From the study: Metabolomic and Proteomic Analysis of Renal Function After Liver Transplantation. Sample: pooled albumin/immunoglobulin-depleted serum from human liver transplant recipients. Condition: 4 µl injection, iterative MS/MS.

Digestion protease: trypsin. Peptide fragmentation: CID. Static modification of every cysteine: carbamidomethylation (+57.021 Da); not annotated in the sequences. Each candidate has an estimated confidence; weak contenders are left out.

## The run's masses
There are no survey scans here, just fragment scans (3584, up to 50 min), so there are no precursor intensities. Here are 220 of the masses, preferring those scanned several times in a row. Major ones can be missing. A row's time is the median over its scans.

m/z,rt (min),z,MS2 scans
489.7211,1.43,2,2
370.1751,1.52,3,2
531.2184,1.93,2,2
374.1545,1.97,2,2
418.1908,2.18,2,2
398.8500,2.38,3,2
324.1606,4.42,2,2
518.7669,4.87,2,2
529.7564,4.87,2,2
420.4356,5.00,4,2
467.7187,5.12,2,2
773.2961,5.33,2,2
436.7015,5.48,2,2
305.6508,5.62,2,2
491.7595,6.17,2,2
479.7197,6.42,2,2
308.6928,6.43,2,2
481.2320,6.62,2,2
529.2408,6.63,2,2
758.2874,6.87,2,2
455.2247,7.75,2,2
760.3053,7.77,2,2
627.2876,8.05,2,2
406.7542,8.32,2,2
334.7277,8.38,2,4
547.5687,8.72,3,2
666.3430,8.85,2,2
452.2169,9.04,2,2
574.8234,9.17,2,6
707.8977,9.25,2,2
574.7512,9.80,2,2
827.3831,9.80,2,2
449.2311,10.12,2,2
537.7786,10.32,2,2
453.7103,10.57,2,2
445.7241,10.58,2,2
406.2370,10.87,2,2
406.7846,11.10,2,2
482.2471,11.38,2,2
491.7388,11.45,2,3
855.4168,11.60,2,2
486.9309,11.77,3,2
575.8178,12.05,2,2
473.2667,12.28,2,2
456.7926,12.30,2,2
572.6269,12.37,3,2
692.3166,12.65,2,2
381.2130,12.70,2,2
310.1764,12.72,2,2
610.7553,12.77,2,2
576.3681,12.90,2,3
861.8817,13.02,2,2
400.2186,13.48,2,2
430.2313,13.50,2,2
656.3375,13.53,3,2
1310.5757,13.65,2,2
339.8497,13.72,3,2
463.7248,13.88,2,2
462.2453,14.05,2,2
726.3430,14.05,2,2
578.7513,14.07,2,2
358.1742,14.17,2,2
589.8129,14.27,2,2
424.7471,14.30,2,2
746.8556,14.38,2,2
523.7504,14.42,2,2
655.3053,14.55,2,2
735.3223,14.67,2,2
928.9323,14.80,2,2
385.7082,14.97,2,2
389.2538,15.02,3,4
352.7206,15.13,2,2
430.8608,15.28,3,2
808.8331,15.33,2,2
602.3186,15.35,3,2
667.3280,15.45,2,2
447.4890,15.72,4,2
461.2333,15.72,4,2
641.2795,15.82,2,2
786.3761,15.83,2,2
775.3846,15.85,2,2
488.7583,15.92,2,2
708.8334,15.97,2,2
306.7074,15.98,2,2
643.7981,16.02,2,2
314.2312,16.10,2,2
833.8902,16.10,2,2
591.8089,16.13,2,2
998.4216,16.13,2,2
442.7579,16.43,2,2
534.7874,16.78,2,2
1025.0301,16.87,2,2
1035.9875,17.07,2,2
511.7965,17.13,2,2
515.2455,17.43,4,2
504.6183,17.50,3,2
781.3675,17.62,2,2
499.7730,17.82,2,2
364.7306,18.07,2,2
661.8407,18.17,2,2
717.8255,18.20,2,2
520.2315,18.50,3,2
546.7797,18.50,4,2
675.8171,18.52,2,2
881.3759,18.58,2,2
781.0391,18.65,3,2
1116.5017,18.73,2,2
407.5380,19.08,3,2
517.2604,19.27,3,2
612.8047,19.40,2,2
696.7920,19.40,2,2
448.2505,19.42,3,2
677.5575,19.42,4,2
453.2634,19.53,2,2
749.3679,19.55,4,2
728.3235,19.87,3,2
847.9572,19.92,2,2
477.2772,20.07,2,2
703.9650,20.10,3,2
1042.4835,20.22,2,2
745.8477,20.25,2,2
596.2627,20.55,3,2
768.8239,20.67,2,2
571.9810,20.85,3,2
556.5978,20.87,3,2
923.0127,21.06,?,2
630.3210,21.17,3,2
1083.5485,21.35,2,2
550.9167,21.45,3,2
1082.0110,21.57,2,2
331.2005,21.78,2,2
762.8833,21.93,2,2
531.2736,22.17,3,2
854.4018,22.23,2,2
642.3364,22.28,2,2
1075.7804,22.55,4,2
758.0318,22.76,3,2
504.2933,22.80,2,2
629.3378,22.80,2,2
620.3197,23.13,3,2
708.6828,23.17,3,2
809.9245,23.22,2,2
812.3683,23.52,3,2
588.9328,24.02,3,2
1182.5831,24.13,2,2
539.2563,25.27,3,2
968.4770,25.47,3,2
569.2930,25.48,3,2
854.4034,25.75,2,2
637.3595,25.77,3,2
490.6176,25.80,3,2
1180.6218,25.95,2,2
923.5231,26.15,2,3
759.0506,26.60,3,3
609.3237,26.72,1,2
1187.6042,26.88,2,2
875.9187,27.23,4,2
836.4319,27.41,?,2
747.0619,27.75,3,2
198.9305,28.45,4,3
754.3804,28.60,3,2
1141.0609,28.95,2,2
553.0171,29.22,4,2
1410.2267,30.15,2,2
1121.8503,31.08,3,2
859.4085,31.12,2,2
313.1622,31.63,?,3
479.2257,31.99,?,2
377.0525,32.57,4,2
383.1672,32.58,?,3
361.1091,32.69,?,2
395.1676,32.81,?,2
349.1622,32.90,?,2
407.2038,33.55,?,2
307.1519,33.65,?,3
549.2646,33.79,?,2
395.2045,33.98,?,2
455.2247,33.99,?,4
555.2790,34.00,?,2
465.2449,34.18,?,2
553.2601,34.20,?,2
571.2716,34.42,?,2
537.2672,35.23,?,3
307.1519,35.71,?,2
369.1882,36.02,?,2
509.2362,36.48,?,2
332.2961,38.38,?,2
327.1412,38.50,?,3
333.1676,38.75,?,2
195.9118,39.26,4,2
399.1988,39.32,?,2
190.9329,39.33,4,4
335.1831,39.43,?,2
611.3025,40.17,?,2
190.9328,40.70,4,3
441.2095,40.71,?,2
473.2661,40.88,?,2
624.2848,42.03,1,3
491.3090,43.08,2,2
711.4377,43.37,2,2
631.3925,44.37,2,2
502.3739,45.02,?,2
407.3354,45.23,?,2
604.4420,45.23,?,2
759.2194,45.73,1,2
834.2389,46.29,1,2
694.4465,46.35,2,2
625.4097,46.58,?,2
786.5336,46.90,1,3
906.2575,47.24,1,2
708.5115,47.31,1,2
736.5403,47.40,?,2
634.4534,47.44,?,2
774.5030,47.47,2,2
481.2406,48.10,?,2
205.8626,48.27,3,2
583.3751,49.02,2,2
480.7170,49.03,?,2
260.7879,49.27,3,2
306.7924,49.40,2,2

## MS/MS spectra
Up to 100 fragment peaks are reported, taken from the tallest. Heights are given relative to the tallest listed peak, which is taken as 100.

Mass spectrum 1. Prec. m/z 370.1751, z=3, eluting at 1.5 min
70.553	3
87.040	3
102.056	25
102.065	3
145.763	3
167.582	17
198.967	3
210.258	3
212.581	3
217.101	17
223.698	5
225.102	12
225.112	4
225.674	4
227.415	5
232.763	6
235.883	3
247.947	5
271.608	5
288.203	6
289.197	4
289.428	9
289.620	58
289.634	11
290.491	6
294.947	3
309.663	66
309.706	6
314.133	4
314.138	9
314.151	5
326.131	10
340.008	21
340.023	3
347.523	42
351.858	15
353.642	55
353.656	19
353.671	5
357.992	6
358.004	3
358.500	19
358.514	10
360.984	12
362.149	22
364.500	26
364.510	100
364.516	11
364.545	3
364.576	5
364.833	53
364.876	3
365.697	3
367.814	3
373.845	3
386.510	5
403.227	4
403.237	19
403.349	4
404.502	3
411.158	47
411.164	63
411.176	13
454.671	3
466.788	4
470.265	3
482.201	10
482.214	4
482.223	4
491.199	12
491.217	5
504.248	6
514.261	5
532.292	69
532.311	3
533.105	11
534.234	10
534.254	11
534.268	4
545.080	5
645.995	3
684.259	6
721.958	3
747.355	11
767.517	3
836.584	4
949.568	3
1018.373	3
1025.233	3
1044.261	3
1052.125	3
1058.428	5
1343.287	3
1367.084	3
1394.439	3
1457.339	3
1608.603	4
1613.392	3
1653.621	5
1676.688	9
Candidate peptides:
1) HSHESQDLR | 0.90
Annotated peaks: {"309.663": "y5 2+", "411.164": "b7 2+", "289.620": "b5 2+", "364.500": "p-NH3 3+", "102.056": "imm(E)", "225.102": "b2", "491.199": "b4", "747.355": "y6", "482.201": "int(HESQ)", "288.203": "y2", "514.261": "y4-NH3", "403.227": "y3"}

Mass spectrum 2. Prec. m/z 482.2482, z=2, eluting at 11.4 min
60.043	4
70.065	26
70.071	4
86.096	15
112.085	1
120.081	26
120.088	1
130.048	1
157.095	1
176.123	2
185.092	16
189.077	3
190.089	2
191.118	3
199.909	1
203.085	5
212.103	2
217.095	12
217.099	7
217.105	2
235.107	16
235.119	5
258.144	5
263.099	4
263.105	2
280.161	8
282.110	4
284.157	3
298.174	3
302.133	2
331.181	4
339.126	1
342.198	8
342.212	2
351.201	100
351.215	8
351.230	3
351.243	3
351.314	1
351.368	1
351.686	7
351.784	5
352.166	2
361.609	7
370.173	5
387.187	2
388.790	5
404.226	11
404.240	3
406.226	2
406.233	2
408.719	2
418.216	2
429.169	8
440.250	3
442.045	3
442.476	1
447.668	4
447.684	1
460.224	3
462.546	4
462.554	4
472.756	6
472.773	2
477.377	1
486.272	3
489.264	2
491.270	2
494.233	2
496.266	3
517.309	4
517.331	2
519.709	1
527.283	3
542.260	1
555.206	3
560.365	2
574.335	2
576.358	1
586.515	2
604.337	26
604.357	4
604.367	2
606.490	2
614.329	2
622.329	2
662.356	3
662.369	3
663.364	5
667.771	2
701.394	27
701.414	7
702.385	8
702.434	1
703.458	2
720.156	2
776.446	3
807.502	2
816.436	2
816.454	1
Candidate peptides:
1) FDPSLTQR | 0.90
Annotated peaks: {"351.201": "y6 2+", "701.394": "y6", "120.081": "imm(F)", "70.065": "imm(P)", "604.337": "y5", "235.107": "a2", "185.092": "int(PS)", "86.096": "imm(L/I)", "404.226": "y3", "342.198": "y6-H2O 2+", "429.169": "b4-H2O", "60.043": "imm(S)", "517.309": "y4", "298.174": "int(PSL)", "527.283": "int(PSLTQ)", "816.436": "y7", "408.719": "y7 2+", "263.105": "b2", "542.260": "b5-H2O", "112.085": "imm(R-NH3)"}

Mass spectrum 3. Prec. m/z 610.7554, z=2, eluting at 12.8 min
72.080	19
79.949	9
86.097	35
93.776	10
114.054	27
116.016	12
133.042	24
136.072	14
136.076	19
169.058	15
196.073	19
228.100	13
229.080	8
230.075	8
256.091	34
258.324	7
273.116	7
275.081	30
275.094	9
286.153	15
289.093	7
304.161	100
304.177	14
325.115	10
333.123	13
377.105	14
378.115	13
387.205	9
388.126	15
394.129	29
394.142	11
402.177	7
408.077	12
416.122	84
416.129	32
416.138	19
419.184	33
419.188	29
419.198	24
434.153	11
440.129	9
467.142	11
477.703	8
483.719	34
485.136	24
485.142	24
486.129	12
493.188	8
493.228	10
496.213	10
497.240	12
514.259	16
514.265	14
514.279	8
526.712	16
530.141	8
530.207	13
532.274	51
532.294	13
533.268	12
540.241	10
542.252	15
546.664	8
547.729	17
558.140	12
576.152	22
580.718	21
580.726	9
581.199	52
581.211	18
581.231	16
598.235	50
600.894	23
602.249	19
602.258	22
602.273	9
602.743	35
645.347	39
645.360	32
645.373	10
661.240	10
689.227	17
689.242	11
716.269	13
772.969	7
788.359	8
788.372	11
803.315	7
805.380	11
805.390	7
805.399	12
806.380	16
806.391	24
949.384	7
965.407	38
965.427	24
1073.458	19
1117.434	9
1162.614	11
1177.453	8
Candidate peptides:
1) [Delta:H(2)C(2)]-DNCCILDER | 0.90
Annotated peaks: {"304.161": "y2", "416.122": "b3", "532.274": "y4", "86.097": "imm(L/I)", "256.091": "b2", "645.360": "y5", "419.188": "y3", "114.054": "a1", "965.427": "y7", "133.042": "imm(C(cam))", "576.152": "b4", "602.249": "p-NH3 2+", "286.153": "y2-H2O", "388.126": "a3", "514.265": "y4-H2O", "228.100": "a2", "558.140": "b4-H2O", "689.242": "b5", "434.153": "int(CCI)", "540.241": "y8 2+", "387.205": "int(CIL)", "788.359": "y6-NH3", "805.390": "y6"}

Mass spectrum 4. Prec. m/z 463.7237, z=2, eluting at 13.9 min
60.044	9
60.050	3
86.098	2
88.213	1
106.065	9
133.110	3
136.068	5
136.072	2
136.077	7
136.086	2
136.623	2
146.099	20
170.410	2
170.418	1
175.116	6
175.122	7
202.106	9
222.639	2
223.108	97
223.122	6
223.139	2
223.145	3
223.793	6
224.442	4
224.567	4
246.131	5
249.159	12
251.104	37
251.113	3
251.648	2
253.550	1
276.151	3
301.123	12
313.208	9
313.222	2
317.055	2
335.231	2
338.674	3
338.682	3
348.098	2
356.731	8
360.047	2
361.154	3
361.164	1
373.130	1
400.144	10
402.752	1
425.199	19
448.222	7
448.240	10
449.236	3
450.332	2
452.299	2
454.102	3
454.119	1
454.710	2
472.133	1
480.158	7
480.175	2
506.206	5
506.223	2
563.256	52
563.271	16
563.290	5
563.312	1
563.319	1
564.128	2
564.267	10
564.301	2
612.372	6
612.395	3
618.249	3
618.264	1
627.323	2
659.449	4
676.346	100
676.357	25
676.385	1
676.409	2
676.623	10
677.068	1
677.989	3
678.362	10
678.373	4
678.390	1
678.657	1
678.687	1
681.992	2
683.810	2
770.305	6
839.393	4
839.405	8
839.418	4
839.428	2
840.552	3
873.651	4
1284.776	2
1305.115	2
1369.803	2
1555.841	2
Candidate peptides:
1) SYLDCIR | 0.95
Annotated peaks: {"676.346": "y5", "223.108": "a2", "563.256": "y4", "251.104": "b2", "448.240": "y3", "60.044": "a1", "839.405": "y6", "136.077": "imm(Y)", "175.116": "y1", "338.674": "y5 2+", "86.098": "imm(L/I)", "454.710": "p-H2O 2+"}

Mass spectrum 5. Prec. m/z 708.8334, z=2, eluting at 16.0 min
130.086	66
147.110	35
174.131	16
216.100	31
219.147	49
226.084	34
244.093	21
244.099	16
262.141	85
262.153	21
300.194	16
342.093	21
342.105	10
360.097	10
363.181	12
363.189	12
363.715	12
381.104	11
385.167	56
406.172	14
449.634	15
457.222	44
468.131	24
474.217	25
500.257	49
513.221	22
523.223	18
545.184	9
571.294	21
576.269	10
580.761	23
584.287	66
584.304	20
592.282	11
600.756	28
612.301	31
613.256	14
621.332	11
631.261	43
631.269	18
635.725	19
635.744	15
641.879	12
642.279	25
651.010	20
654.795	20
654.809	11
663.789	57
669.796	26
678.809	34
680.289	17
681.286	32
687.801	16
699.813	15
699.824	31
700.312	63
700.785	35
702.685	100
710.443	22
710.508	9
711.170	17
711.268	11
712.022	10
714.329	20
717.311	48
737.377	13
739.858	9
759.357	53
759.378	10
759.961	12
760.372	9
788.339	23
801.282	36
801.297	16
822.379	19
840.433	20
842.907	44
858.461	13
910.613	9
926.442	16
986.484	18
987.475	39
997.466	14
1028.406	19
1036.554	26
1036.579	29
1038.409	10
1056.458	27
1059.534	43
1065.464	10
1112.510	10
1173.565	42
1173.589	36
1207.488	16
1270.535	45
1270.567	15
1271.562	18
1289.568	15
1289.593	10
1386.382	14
Candidate peptides:
1) NEDSLVFVQTDK, carrying a sodium ion in place of a proton (+21.982 Da) at an undetermined site | 0.90
Annotated peaks: {"262.141": "y2", "130.086": "y1-NH3", "700.312": "p-NH3 2+", "1173.565": "y10", "147.110": "y1", "226.084": "b2-H2O", "699.824": "p-H2O 2+", "216.100": "a2", "1036.579": "y9", "474.217": "y4-NH3", "468.131": "b4", "244.093": "b2", "1271.562": "b11 13C", "680.289": "b6", "300.194": "int(SLV)", "1270.567": "b11", "737.377": "y6", "363.189": "y3", "381.104": "b3"}

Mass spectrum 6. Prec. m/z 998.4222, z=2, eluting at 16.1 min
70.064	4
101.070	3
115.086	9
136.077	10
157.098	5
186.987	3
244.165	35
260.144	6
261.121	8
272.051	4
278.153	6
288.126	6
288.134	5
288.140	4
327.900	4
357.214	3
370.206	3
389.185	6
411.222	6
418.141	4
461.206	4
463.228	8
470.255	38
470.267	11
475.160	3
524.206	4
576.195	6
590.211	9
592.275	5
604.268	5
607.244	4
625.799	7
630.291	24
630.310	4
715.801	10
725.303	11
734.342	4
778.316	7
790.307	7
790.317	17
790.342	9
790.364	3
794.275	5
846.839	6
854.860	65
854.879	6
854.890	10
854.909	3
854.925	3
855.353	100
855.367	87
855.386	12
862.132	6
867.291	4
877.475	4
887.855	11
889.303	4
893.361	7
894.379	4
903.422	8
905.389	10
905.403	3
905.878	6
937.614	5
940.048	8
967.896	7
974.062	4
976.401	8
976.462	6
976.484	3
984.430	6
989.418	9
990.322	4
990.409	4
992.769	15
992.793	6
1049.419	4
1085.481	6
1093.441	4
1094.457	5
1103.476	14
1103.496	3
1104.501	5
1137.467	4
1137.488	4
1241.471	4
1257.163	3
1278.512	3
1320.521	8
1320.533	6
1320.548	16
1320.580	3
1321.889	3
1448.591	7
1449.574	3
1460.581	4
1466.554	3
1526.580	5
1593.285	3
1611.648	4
Candidate peptides:
1) WTPYQGCEALCCPEPK | 0.99
Annotated peaks: {"854.860": "y14 2+", "244.165": "y2", "630.291": "y5", "790.317": "y6", "1103.476": "y9", "470.267": "y4", "715.801": "y12-H2O 2+", "905.389": "y15 2+", "136.077": "imm(Y)", "989.418": "p-H2O 2+", "903.422": "y7", "1448.591": "y12", "893.361": "b7", "1085.481": "y9-H2O", "260.144": "a2", "1320.533": "y11", "389.185": "int(PYQ)", "288.134": "b2", "1526.580": "b12", "418.141": "int(GCEA)", "1611.648": "y13", "70.064": "imm(P)", "1093.441": "b9", "101.070": "imm(Q)", "475.160": "int(QGCE)"}

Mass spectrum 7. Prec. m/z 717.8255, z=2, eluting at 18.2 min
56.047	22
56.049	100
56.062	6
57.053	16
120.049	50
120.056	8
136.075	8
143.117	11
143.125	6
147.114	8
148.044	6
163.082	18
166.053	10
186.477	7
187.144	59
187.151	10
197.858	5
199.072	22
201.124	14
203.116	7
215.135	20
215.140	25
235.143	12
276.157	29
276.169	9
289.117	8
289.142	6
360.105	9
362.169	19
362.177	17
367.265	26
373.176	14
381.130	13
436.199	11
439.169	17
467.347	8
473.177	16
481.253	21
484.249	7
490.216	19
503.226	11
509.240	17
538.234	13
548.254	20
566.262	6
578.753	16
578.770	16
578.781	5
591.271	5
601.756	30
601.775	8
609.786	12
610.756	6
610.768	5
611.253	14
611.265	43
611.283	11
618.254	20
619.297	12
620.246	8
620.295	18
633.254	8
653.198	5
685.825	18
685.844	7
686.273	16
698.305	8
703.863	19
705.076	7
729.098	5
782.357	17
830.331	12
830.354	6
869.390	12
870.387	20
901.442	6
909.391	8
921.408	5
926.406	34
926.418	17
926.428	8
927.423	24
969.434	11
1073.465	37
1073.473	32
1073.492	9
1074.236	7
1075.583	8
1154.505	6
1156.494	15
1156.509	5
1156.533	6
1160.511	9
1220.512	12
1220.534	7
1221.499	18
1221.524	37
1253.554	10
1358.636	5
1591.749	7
Candidate peptides:
1) TLM[Oxidation]FGSYLDDEK | 0.99
Annotated peaks: {"187.144": "a2", "926.406": "y8", "1073.473": "y9", "601.756": "y10-H2O 2+", "276.157": "y2", "215.140": "b2", "548.254": "b5-H2O", "685.825": "p-CH4SO 2+", "362.177": "b3", "782.357": "y6", "509.240": "b4", "373.176": "y3-H2O", "619.297": "y5", "1220.512": "y10", "869.390": "y7", "360.105": "int(DDE)", "136.075": "imm(Y)", "909.391": "y8-NH3", "147.114": "y1", "566.262": "b5", "610.756": "y10 2+", "1156.509": "y10-CH4SO"}

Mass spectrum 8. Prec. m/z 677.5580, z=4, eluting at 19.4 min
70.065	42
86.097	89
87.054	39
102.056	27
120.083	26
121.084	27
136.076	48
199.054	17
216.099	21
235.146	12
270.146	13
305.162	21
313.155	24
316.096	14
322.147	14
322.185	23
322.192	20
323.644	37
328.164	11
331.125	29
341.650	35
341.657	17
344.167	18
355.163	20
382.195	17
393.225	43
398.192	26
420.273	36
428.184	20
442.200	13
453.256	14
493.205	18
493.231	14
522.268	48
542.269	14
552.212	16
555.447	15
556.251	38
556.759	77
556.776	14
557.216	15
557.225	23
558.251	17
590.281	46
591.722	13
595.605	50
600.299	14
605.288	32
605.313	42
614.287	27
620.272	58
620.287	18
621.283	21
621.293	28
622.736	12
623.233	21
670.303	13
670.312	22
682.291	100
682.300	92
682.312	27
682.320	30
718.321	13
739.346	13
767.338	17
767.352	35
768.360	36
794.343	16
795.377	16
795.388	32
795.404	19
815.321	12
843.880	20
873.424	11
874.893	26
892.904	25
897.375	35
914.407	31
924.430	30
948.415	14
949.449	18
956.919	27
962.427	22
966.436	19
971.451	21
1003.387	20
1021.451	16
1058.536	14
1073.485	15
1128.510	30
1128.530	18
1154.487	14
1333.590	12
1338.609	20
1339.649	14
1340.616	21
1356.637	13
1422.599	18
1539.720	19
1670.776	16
Candidate peptides:
1) HQPQEFPTYVEPTNDEICEAFR | 0.99
Annotated peaks: {"682.300": "y5", "86.097": "imm(L/I)", "620.272": "b5", "522.268": "y4", "136.076": "imm(Y)", "590.281": "int(PTYVE)", "393.225": "y3", "70.065": "imm(P)", "87.054": "imm(N)", "556.251": "b9-NH3 2+", "341.650": "y5 2+", "767.352": "b6", "605.288": "b10-H2O 2+", "924.430": "y7", "1128.510": "b9", "331.125": "int(TND)", "614.287": "b10 2+", "956.919": "b16 2+", "102.056": "imm(E)", "398.192": "y6 2+", "120.083": "imm(F)", "322.185": "y2", "962.427": "y16-NH3 2+", "305.162": "y2-NH3", "355.163": "int(PQE)", "1338.609": "b11-H2O", "795.377": "y6", "1021.451": "y8-H2O", "557.216": "int(PTNDE)", "948.415": "b8-NH3", "493.231": "int(TYVE)", "1356.637": "b11", "670.303": "b11-NH3 2+", "739.346": "a6", "1333.590": "y11-H2O"}

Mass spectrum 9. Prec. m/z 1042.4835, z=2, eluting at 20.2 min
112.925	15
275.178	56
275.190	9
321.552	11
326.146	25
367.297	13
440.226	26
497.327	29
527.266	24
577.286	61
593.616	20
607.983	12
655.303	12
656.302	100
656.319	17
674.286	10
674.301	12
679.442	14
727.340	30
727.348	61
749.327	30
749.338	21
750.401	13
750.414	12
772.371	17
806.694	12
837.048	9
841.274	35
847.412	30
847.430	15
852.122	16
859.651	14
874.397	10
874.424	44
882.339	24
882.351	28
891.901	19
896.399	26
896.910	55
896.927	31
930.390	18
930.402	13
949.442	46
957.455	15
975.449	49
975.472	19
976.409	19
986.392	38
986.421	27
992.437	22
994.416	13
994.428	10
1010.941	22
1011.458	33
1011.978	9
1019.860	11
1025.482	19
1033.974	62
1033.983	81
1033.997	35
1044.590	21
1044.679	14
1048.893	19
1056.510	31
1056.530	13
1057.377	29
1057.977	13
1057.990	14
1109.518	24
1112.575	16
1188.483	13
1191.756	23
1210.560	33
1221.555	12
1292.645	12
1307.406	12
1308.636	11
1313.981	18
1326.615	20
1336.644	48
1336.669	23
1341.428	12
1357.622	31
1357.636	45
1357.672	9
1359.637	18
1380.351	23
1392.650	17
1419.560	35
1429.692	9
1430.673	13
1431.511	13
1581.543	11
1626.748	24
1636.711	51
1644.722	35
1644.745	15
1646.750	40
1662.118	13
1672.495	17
Candidate peptides:
1) [Delta:H(2)C(2)]-LYHSEAFTVNFGDTEEAK | 0.70
Annotated peaks: {"656.302": "b5", "1033.974": "p-NH3 2+", "577.286": "y5", "275.178": "a2", "975.449": "b8", "1210.560": "y11", "1056.510": "b9-H2O", "1357.622": "y12", "749.327": "y7", "727.340": "b6", "440.226": "b3", "896.399": "y8", "1109.518": "y10", "1626.748": "y15-H2O", "527.266": "b4", "992.437": "y9-H2O", "1392.650": "b12", "1644.745": "y15", "957.455": "b8-H2O", "674.301": "y6-H2O", "874.397": "b7"}

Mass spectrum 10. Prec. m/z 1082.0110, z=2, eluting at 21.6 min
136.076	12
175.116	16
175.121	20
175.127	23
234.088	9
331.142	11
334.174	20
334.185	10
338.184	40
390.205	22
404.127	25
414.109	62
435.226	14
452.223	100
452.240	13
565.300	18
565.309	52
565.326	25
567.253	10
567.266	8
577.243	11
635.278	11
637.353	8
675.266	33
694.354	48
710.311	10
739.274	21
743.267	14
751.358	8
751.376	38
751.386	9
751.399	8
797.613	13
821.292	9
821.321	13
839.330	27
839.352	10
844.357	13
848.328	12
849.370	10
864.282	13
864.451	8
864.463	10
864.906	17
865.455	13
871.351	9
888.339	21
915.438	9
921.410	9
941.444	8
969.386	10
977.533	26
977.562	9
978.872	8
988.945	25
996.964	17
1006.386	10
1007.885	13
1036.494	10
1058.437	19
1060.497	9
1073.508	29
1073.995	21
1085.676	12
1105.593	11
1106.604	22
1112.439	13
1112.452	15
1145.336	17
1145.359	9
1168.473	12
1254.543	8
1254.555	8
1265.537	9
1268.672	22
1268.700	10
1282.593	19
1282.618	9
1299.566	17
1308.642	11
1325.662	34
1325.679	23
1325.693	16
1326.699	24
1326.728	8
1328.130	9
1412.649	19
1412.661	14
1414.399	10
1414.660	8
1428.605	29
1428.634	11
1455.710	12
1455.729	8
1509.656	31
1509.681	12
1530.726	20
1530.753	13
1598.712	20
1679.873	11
Candidate peptides:
1) AVYTCNEGYQLLGEINYR | 0.99
Annotated peaks: {"452.223": "y3", "565.309": "y4", "694.354": "y5", "338.184": "y2", "751.376": "y6", "1073.508": "p-NH3 2+", "977.533": "y8", "404.127": "int(CNE)", "1325.679": "y11", "1268.672": "y10", "175.121": "y1", "334.174": "b3", "1598.712": "b14", "1412.649": "b12", "1058.437": "b9", "1299.566": "b11", "864.906": "y14 2+", "996.964": "y16 2+", "435.226": "b4", "821.321": "b7-NH3", "1168.473": "b10-H2O", "136.076": "imm(Y)", "1105.593": "y9", "1308.642": "y11-NH3", "577.243": "b5-H2O", "864.463": "y7", "915.438": "y15 2+"}

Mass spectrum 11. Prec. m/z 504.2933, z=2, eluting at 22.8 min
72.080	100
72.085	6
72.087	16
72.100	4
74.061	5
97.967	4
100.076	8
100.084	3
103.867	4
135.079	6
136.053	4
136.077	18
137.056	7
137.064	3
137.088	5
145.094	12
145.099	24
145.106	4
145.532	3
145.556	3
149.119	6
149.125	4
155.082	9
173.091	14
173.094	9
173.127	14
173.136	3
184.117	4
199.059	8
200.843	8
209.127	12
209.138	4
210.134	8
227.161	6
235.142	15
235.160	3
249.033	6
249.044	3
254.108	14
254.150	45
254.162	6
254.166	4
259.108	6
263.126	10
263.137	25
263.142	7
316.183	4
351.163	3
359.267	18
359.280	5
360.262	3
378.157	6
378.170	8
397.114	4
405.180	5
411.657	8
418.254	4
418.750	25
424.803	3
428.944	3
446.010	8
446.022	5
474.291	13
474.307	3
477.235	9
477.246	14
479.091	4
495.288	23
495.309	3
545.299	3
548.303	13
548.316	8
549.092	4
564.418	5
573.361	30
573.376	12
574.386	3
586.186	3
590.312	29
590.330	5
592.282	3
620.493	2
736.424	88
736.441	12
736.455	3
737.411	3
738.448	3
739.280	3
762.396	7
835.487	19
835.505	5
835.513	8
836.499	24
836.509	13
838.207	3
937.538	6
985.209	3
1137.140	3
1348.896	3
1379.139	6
Candidate peptides:
1) ATVYVDVLK | 0.98
Annotated peaks: {"72.080": "imm(V)", "736.424": "y6", "254.150": "b3-H2O", "573.361": "y5", "263.137": "int(VY)", "145.099": "a2", "495.288": "p-H2O 2+", "835.487": "y7", "359.267": "y3", "136.077": "imm(Y)", "235.142": "int(VY-CO)", "173.091": "b2", "474.291": "y4", "155.082": "b2-H2O", "477.235": "int(VYVD)", "74.061": "imm(T)", "418.254": "y7 2+"}

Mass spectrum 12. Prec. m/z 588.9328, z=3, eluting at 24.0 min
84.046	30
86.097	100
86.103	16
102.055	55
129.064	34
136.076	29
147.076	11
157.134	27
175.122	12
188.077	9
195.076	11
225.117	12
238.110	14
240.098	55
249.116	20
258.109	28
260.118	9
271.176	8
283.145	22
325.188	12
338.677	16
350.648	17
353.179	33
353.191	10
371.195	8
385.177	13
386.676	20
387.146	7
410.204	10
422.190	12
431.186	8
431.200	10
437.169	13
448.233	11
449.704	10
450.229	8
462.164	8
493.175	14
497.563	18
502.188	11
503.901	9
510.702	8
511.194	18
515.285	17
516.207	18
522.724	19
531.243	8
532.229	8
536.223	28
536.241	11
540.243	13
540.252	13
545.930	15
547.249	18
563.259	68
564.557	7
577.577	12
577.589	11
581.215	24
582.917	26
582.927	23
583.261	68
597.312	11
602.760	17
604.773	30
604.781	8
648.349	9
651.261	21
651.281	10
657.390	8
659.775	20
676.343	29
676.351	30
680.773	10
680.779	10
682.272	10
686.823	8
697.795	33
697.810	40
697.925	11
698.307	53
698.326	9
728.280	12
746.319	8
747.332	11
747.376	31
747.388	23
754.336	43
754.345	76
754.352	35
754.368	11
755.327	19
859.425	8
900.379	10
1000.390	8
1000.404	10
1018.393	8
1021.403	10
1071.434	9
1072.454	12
Candidate peptides:
1) EQLGEFYEALDCLR, carrying a sodium ion in place of a proton (+21.982 Da) at an undetermined site | 0.90
Annotated peaks: {"86.097": "imm(L/I)", "754.345": "y12 2+", "563.259": "y4", "583.261": "p-NH3 3+", "102.055": "a1", "240.098": "b2-H2O", "698.307": "y11 2+ 13C", "697.810": "y11 2+", "353.179": "b3-H2O", "747.376": "y6", "604.773": "y9 2+", "136.076": "imm(Y)", "676.343": "y5", "258.109": "b2", "582.927": "p-H2O 3+", "522.724": "y8-NH3 2+", "338.677": "y5 2+", "175.122": "y1", "448.233": "y3", "431.200": "y3-NH3", "449.704": "y7 2+", "410.204": "b4-H2O", "1000.404": "b8-H2O", "1071.434": "b9-H2O", "462.164": "int(FYE[Cation:Na])", "371.195": "b3", "271.176": "y2-NH3", "1018.393": "b8", "531.243": "y8 2+"}

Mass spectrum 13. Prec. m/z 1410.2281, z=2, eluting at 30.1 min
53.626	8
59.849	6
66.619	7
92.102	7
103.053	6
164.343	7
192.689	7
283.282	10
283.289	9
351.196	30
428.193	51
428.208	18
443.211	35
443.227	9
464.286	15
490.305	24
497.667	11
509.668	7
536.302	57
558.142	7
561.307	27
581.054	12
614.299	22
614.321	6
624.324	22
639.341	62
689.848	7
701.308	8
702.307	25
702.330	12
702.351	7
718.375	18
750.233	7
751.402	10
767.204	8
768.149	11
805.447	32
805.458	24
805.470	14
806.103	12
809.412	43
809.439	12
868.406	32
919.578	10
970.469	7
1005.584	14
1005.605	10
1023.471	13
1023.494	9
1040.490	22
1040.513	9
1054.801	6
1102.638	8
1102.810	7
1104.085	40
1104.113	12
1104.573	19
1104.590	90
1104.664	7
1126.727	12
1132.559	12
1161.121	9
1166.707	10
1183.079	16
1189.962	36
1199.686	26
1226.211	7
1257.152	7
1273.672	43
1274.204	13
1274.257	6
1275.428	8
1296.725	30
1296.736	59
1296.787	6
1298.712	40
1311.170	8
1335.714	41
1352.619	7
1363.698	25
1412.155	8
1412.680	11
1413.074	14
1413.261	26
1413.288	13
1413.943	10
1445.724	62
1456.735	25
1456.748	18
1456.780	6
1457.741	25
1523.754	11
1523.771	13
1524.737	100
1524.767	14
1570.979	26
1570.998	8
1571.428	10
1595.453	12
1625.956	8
Candidate peptides:
1) WSPELPVCAPIICPPPSIPTFATLR | 0.90
Annotated peaks: {"1104.590": "y20 2+ 13C", "1296.736": "y12", "809.412": "b7", "1273.672": "y23 2+", "1335.714": "a12", "1104.085": "y20 2+", "1199.686": "y11", "1457.741": "y13 13C", "1363.698": "b12", "805.458": "y7", "1040.490": "b9", "1456.748": "y13", "1524.767": "b13 13C", "1005.584": "y9", "1523.754": "b13", "1102.638": "y10"}

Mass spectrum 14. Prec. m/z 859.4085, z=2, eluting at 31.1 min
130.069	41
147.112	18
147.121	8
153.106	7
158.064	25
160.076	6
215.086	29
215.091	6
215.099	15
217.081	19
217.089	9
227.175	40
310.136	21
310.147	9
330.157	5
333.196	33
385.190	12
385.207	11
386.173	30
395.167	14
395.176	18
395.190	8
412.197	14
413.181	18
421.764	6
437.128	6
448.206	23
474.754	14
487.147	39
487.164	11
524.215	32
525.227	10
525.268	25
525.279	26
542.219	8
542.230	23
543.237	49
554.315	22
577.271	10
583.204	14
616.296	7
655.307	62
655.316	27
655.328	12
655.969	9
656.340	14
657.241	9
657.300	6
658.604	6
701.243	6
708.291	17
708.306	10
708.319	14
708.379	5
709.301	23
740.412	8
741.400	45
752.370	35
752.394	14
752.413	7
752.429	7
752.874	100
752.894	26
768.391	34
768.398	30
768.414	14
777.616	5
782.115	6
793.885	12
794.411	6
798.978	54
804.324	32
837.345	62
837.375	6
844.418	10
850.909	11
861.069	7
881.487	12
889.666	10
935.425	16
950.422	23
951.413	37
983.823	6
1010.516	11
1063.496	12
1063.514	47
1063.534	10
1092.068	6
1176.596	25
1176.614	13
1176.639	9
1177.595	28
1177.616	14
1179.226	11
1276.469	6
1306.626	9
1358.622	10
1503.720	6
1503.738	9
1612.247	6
Candidate peptides:
1) [Delta:H(2)C(2)]-MGPTELLIEMEDWK | 0.90
Annotated peaks: {"837.345": "y6", "1063.514": "y8", "130.069": "a1", "752.370": "y12 2+", "333.196": "y2", "524.215": "b5-H2O", "768.398": "b7", "215.086": "b2", "1177.595": "y9 13C", "655.316": "b6", "1176.596": "y9", "158.064": "b1", "950.422": "y7", "542.230": "b5", "554.315": "int(PTELL)", "413.181": "b4", "395.176": "b4-H2O", "147.112": "y1", "385.190": "a4", "881.487": "b8", "850.909": "p-NH3 2+", "1010.516": "b9", "577.271": "y4", "708.306": "y5", "1503.738": "y12"}

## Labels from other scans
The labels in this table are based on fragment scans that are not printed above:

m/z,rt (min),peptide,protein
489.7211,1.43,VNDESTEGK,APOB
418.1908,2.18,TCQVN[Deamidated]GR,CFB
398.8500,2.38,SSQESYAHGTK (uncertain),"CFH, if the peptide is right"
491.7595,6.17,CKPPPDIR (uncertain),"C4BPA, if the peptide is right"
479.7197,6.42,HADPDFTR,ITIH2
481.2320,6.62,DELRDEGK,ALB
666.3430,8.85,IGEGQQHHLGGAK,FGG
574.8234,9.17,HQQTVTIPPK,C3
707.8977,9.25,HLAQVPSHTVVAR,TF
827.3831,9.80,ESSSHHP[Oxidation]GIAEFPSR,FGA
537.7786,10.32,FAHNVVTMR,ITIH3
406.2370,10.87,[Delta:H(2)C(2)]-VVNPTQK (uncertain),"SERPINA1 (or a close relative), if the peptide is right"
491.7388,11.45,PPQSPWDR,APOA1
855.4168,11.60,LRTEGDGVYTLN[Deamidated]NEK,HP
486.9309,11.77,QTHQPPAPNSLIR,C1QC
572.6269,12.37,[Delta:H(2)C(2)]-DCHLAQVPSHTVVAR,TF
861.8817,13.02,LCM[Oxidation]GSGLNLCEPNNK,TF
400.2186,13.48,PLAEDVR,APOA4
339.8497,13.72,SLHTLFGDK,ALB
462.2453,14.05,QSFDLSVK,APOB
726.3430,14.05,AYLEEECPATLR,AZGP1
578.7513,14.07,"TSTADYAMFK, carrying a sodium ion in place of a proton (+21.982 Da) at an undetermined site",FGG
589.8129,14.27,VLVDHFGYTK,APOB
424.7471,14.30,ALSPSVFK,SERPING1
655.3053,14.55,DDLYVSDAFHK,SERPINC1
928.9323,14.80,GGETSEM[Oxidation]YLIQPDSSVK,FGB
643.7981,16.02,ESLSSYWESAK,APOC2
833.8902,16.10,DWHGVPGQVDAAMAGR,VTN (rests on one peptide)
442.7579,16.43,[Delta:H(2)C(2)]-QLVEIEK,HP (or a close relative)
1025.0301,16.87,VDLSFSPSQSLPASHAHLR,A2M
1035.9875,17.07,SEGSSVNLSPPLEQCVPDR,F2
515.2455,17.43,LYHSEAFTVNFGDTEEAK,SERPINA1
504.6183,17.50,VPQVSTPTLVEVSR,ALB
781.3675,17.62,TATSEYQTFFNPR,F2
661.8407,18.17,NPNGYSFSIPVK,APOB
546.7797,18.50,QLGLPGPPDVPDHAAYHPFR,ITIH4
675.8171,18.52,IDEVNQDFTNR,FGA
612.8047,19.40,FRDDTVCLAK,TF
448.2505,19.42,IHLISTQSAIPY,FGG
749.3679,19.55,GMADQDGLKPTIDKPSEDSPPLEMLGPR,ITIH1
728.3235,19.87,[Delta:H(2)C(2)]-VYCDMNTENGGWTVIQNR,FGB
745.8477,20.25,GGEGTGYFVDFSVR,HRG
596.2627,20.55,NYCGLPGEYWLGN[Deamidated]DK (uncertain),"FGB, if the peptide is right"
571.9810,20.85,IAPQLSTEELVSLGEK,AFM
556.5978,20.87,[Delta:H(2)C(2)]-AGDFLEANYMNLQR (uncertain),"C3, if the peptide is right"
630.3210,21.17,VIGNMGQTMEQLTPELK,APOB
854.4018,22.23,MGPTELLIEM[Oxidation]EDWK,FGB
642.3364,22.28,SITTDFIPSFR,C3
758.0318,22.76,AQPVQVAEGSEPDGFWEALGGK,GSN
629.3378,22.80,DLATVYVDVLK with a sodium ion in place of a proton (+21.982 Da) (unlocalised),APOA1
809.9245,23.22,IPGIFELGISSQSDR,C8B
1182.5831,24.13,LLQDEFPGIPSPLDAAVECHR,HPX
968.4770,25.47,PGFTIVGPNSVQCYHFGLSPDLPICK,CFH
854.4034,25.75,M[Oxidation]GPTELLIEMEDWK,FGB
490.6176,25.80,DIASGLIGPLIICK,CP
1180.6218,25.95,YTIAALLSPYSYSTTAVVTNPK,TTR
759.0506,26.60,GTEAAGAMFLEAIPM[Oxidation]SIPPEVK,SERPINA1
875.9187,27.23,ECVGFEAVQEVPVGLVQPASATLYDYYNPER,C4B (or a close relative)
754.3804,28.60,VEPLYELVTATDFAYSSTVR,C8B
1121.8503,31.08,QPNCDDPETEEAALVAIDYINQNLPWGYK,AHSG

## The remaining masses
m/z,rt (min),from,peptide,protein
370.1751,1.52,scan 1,HSHESQDLR,HRG
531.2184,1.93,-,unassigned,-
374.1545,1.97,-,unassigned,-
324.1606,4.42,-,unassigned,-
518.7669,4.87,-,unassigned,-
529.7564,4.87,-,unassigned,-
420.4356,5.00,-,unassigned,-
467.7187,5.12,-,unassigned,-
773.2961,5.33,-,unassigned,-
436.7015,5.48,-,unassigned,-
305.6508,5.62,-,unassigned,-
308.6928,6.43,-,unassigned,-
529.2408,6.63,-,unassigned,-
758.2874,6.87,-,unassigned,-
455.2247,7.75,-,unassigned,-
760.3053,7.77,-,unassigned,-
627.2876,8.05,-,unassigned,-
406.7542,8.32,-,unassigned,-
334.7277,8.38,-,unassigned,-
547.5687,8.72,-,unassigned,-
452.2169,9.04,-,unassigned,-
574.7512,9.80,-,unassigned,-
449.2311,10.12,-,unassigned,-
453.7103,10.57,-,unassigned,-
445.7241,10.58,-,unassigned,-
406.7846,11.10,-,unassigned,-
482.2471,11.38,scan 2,FDPSLTQR,SERPINF2
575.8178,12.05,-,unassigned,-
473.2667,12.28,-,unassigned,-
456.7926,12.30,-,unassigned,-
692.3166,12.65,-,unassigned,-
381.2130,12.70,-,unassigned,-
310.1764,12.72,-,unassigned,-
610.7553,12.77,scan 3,[Delta:H(2)C(2)]-DNCCILDER,FGG
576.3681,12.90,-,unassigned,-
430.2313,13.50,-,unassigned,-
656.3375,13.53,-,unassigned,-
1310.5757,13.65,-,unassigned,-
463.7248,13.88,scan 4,SYLDCIR,TF
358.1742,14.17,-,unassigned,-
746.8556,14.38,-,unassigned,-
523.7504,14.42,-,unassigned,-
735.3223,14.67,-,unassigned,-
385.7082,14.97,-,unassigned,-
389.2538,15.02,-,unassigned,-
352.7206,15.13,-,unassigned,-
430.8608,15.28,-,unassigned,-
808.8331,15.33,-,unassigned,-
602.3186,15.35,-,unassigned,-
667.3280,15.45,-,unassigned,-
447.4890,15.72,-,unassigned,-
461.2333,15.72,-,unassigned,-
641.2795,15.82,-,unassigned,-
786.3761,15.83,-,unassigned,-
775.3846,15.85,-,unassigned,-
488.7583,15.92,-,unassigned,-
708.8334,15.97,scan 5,"NEDSLVFVQTDK plus a sodium ion in place of a proton (+21.982 Da), site not determined",A2M
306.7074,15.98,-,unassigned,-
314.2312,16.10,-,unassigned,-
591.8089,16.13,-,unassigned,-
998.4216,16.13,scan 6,WTPYQGCEALCCPEPK,C4BPA
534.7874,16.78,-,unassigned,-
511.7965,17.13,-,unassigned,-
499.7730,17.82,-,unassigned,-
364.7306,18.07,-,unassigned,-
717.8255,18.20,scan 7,TLM[Oxidation]FGSYLDDEK,ORM2
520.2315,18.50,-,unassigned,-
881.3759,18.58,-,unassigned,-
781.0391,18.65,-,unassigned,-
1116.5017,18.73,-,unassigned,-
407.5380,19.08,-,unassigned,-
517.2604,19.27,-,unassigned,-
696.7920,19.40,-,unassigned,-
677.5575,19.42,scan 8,HQPQEFPTYVEPTNDEICEAFR,GC
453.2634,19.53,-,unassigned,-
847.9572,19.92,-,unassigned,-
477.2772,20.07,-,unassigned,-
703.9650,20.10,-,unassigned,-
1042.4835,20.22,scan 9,[Delta:H(2)C(2)]-LYHSEAFTVNFGDTEEAK (uncertain),"SERPINA1, if the peptide is right"
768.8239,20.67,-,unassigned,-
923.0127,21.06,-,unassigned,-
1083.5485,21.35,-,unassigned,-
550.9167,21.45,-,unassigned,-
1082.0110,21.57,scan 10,AVYTCNEGYQLLGEINYR,CFH
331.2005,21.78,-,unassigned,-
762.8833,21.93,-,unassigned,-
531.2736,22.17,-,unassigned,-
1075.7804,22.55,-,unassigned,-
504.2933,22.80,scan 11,ATVYVDVLK,APOA1
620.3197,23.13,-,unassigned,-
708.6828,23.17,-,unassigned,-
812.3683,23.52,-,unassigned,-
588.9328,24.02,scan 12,EQLGEFYEALDCLR + a sodium ion in place of a proton (+21.982 Da) (site open),ORM1
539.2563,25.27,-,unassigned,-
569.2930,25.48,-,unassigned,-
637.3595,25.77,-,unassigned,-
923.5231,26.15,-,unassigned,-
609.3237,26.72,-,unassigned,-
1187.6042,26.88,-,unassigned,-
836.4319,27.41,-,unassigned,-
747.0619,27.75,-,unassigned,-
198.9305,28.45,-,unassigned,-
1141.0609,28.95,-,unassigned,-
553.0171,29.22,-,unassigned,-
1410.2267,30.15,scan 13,WSPELPVCAPIICPPPSIPTFATLR,APOH
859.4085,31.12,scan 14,[Delta:H(2)C(2)]-MGPTELLIEMEDWK,FGB
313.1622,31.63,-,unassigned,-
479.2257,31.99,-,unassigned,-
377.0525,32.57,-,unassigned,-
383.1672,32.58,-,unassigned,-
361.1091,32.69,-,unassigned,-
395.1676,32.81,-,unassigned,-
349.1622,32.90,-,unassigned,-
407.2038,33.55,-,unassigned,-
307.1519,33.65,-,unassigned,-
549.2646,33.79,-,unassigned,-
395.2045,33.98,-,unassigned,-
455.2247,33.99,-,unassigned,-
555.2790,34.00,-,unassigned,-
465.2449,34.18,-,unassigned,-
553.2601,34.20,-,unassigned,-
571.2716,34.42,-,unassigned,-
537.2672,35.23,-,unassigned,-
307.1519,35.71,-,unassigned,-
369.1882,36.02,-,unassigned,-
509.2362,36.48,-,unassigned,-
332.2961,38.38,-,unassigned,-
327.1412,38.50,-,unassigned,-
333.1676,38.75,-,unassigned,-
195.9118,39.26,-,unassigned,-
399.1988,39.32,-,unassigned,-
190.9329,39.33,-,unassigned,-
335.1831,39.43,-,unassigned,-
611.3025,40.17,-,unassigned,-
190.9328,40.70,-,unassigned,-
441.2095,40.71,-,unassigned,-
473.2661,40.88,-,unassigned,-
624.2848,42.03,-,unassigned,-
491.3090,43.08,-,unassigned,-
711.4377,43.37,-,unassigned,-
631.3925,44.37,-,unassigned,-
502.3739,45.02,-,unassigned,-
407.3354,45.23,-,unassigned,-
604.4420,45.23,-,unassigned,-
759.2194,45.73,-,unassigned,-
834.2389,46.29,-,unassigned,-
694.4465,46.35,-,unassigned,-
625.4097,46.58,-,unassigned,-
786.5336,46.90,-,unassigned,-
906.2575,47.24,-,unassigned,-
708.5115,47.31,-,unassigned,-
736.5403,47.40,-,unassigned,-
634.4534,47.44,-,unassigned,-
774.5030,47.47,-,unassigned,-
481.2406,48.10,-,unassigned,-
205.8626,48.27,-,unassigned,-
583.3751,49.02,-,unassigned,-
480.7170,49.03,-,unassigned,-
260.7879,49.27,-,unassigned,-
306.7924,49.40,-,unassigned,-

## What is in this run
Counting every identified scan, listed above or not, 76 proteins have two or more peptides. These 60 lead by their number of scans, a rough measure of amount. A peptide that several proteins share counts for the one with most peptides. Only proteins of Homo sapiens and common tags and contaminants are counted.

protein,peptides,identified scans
"Apolipoprotein B-100 (APOB, P04114)",46,49
"Complement C3 (C3, P01024)",36,49
"Serotransferrin (TF, P02787)",28,34
"Alpha-2-macroglobulin (A2M, P01023)",28,32
"Alpha-1-antitrypsin (SERPINA1, P01009)",19,29
"Fibrinogen beta chain (FGB, P02675)",16,23
"Haptoglobin (HP, P00738)",14,21
"Complement factor H (CFH, P08603)",16,19
"Complement C4-B (C4B, P0C0L5) (or a close relative)",14,19
"Complement C5 (C5, P01031)",17,18
"Fibrinogen gamma chain (FGG, P02679)",17,18
"Fibronectin (FN1, P02751)",16,18
"Apolipoprotein A-I (APOA1, P02647)",14,18
"Fibrinogen alpha chain (FGA, P02671)",14,17
"Hemopexin (HPX, P02790)",12,17
"Albumin (ALB, P02768)",11,14
"Alpha-1-antichymotrypsin (SERPINA3, P01011)",12,12
"Ceruloplasmin (CP, P00450)",10,12
"Inter-alpha-trypsin inhibitor heavy chain H4 (ITIH4, Q14624)",7,12
"C4b-binding protein alpha chain (C4BPA, P04003)",8,10
"Prothrombin (F2, P00734)",7,10
"Complement component C7 (C7, P10643)",9,9
"Plasminogen (PLG, P00747)",8,9
"Histidine-rich glycoprotein (HRG, P04196)",7,9
"Apolipoprotein A-IV (APOA4, P06727)",8,8
"Inter-alpha-trypsin inhibitor heavy chain H1 (ITIH1, P19827)",6,8
"Kininogen-1 (KNG1, P01042)",6,8
"Plasma protease C1 inhibitor (SERPING1, P05155)",6,7
"Afamin (AFM, P43652)",6,6
"Antithrombin-III (SERPINC1, P01008)",6,6
"Complement C1s subcomponent (C1S, P09871)",6,6
"Retinol-binding protein 4 (RBP4, P02753)",5,6
"Alpha-2-antiplasmin (SERPINF2, P08697)",5,6
"Inter-alpha-trypsin inhibitor heavy chain H2 (ITIH2, P19823)",5,6
"Protein AMBP (AMBP, P02760)",5,5
"Plasma kallikrein (KLKB1, P03952)",5,5
"Alpha-1-acid glycoprotein 1 (ORM1, P02763)",4,5
"Complement C1q subcomponent subunit C (C1QC, P02747)",3,5
"Gelsolin (GSN, P06396)",4,4
"Vitamin K-dependent protein S (PROS1, P07225)",4,4
"Complement factor B (CFB, P00751)",4,4
"Beta-2-glycoprotein 1 (APOH, P02749)",4,4
"Vitamin D-binding protein (GC, P02774)",4,4
"Complement component C6 (C6, P13671)",4,4
"Alpha-1-acid glycoprotein 2 (ORM2, P19652)",3,4
"Leucine-rich alpha-2-glycoprotein (LRG1, P02750)",3,4
"Zinc-alpha-2-glycoprotein (AZGP1, P25311)",3,4
"Angiotensinogen (AGT, P01019)",3,3
"Clusterin (CLU, P10909)",3,3
Immunoglobulin gamma-1 heavy chain (P0DOX5) (or a close relative),3,3
"Inter-alpha-trypsin inhibitor heavy chain H3 (ITIH3, Q06033)",3,3
"Lumican (LUM, P51884)",3,3
"Complement component C8 gamma chain (C8G, P07360)",3,3
"Alpha-2-HS-glycoprotein (AHSG, P02765)",3,3
"Apolipoprotein L1 (APOL1, O14791)",3,3
"Pigment epithelium-derived factor (SERPINF1, P36955)",3,3
"Apolipoprotein C-II (APOC2, P02655)",3,3
"Hemoglobin subunit beta (HBB, P68871)",3,3
"Hemoglobin subunit alpha (HBA1, P69905)",2,3
"Transthyretin (TTR, P02766)",2,3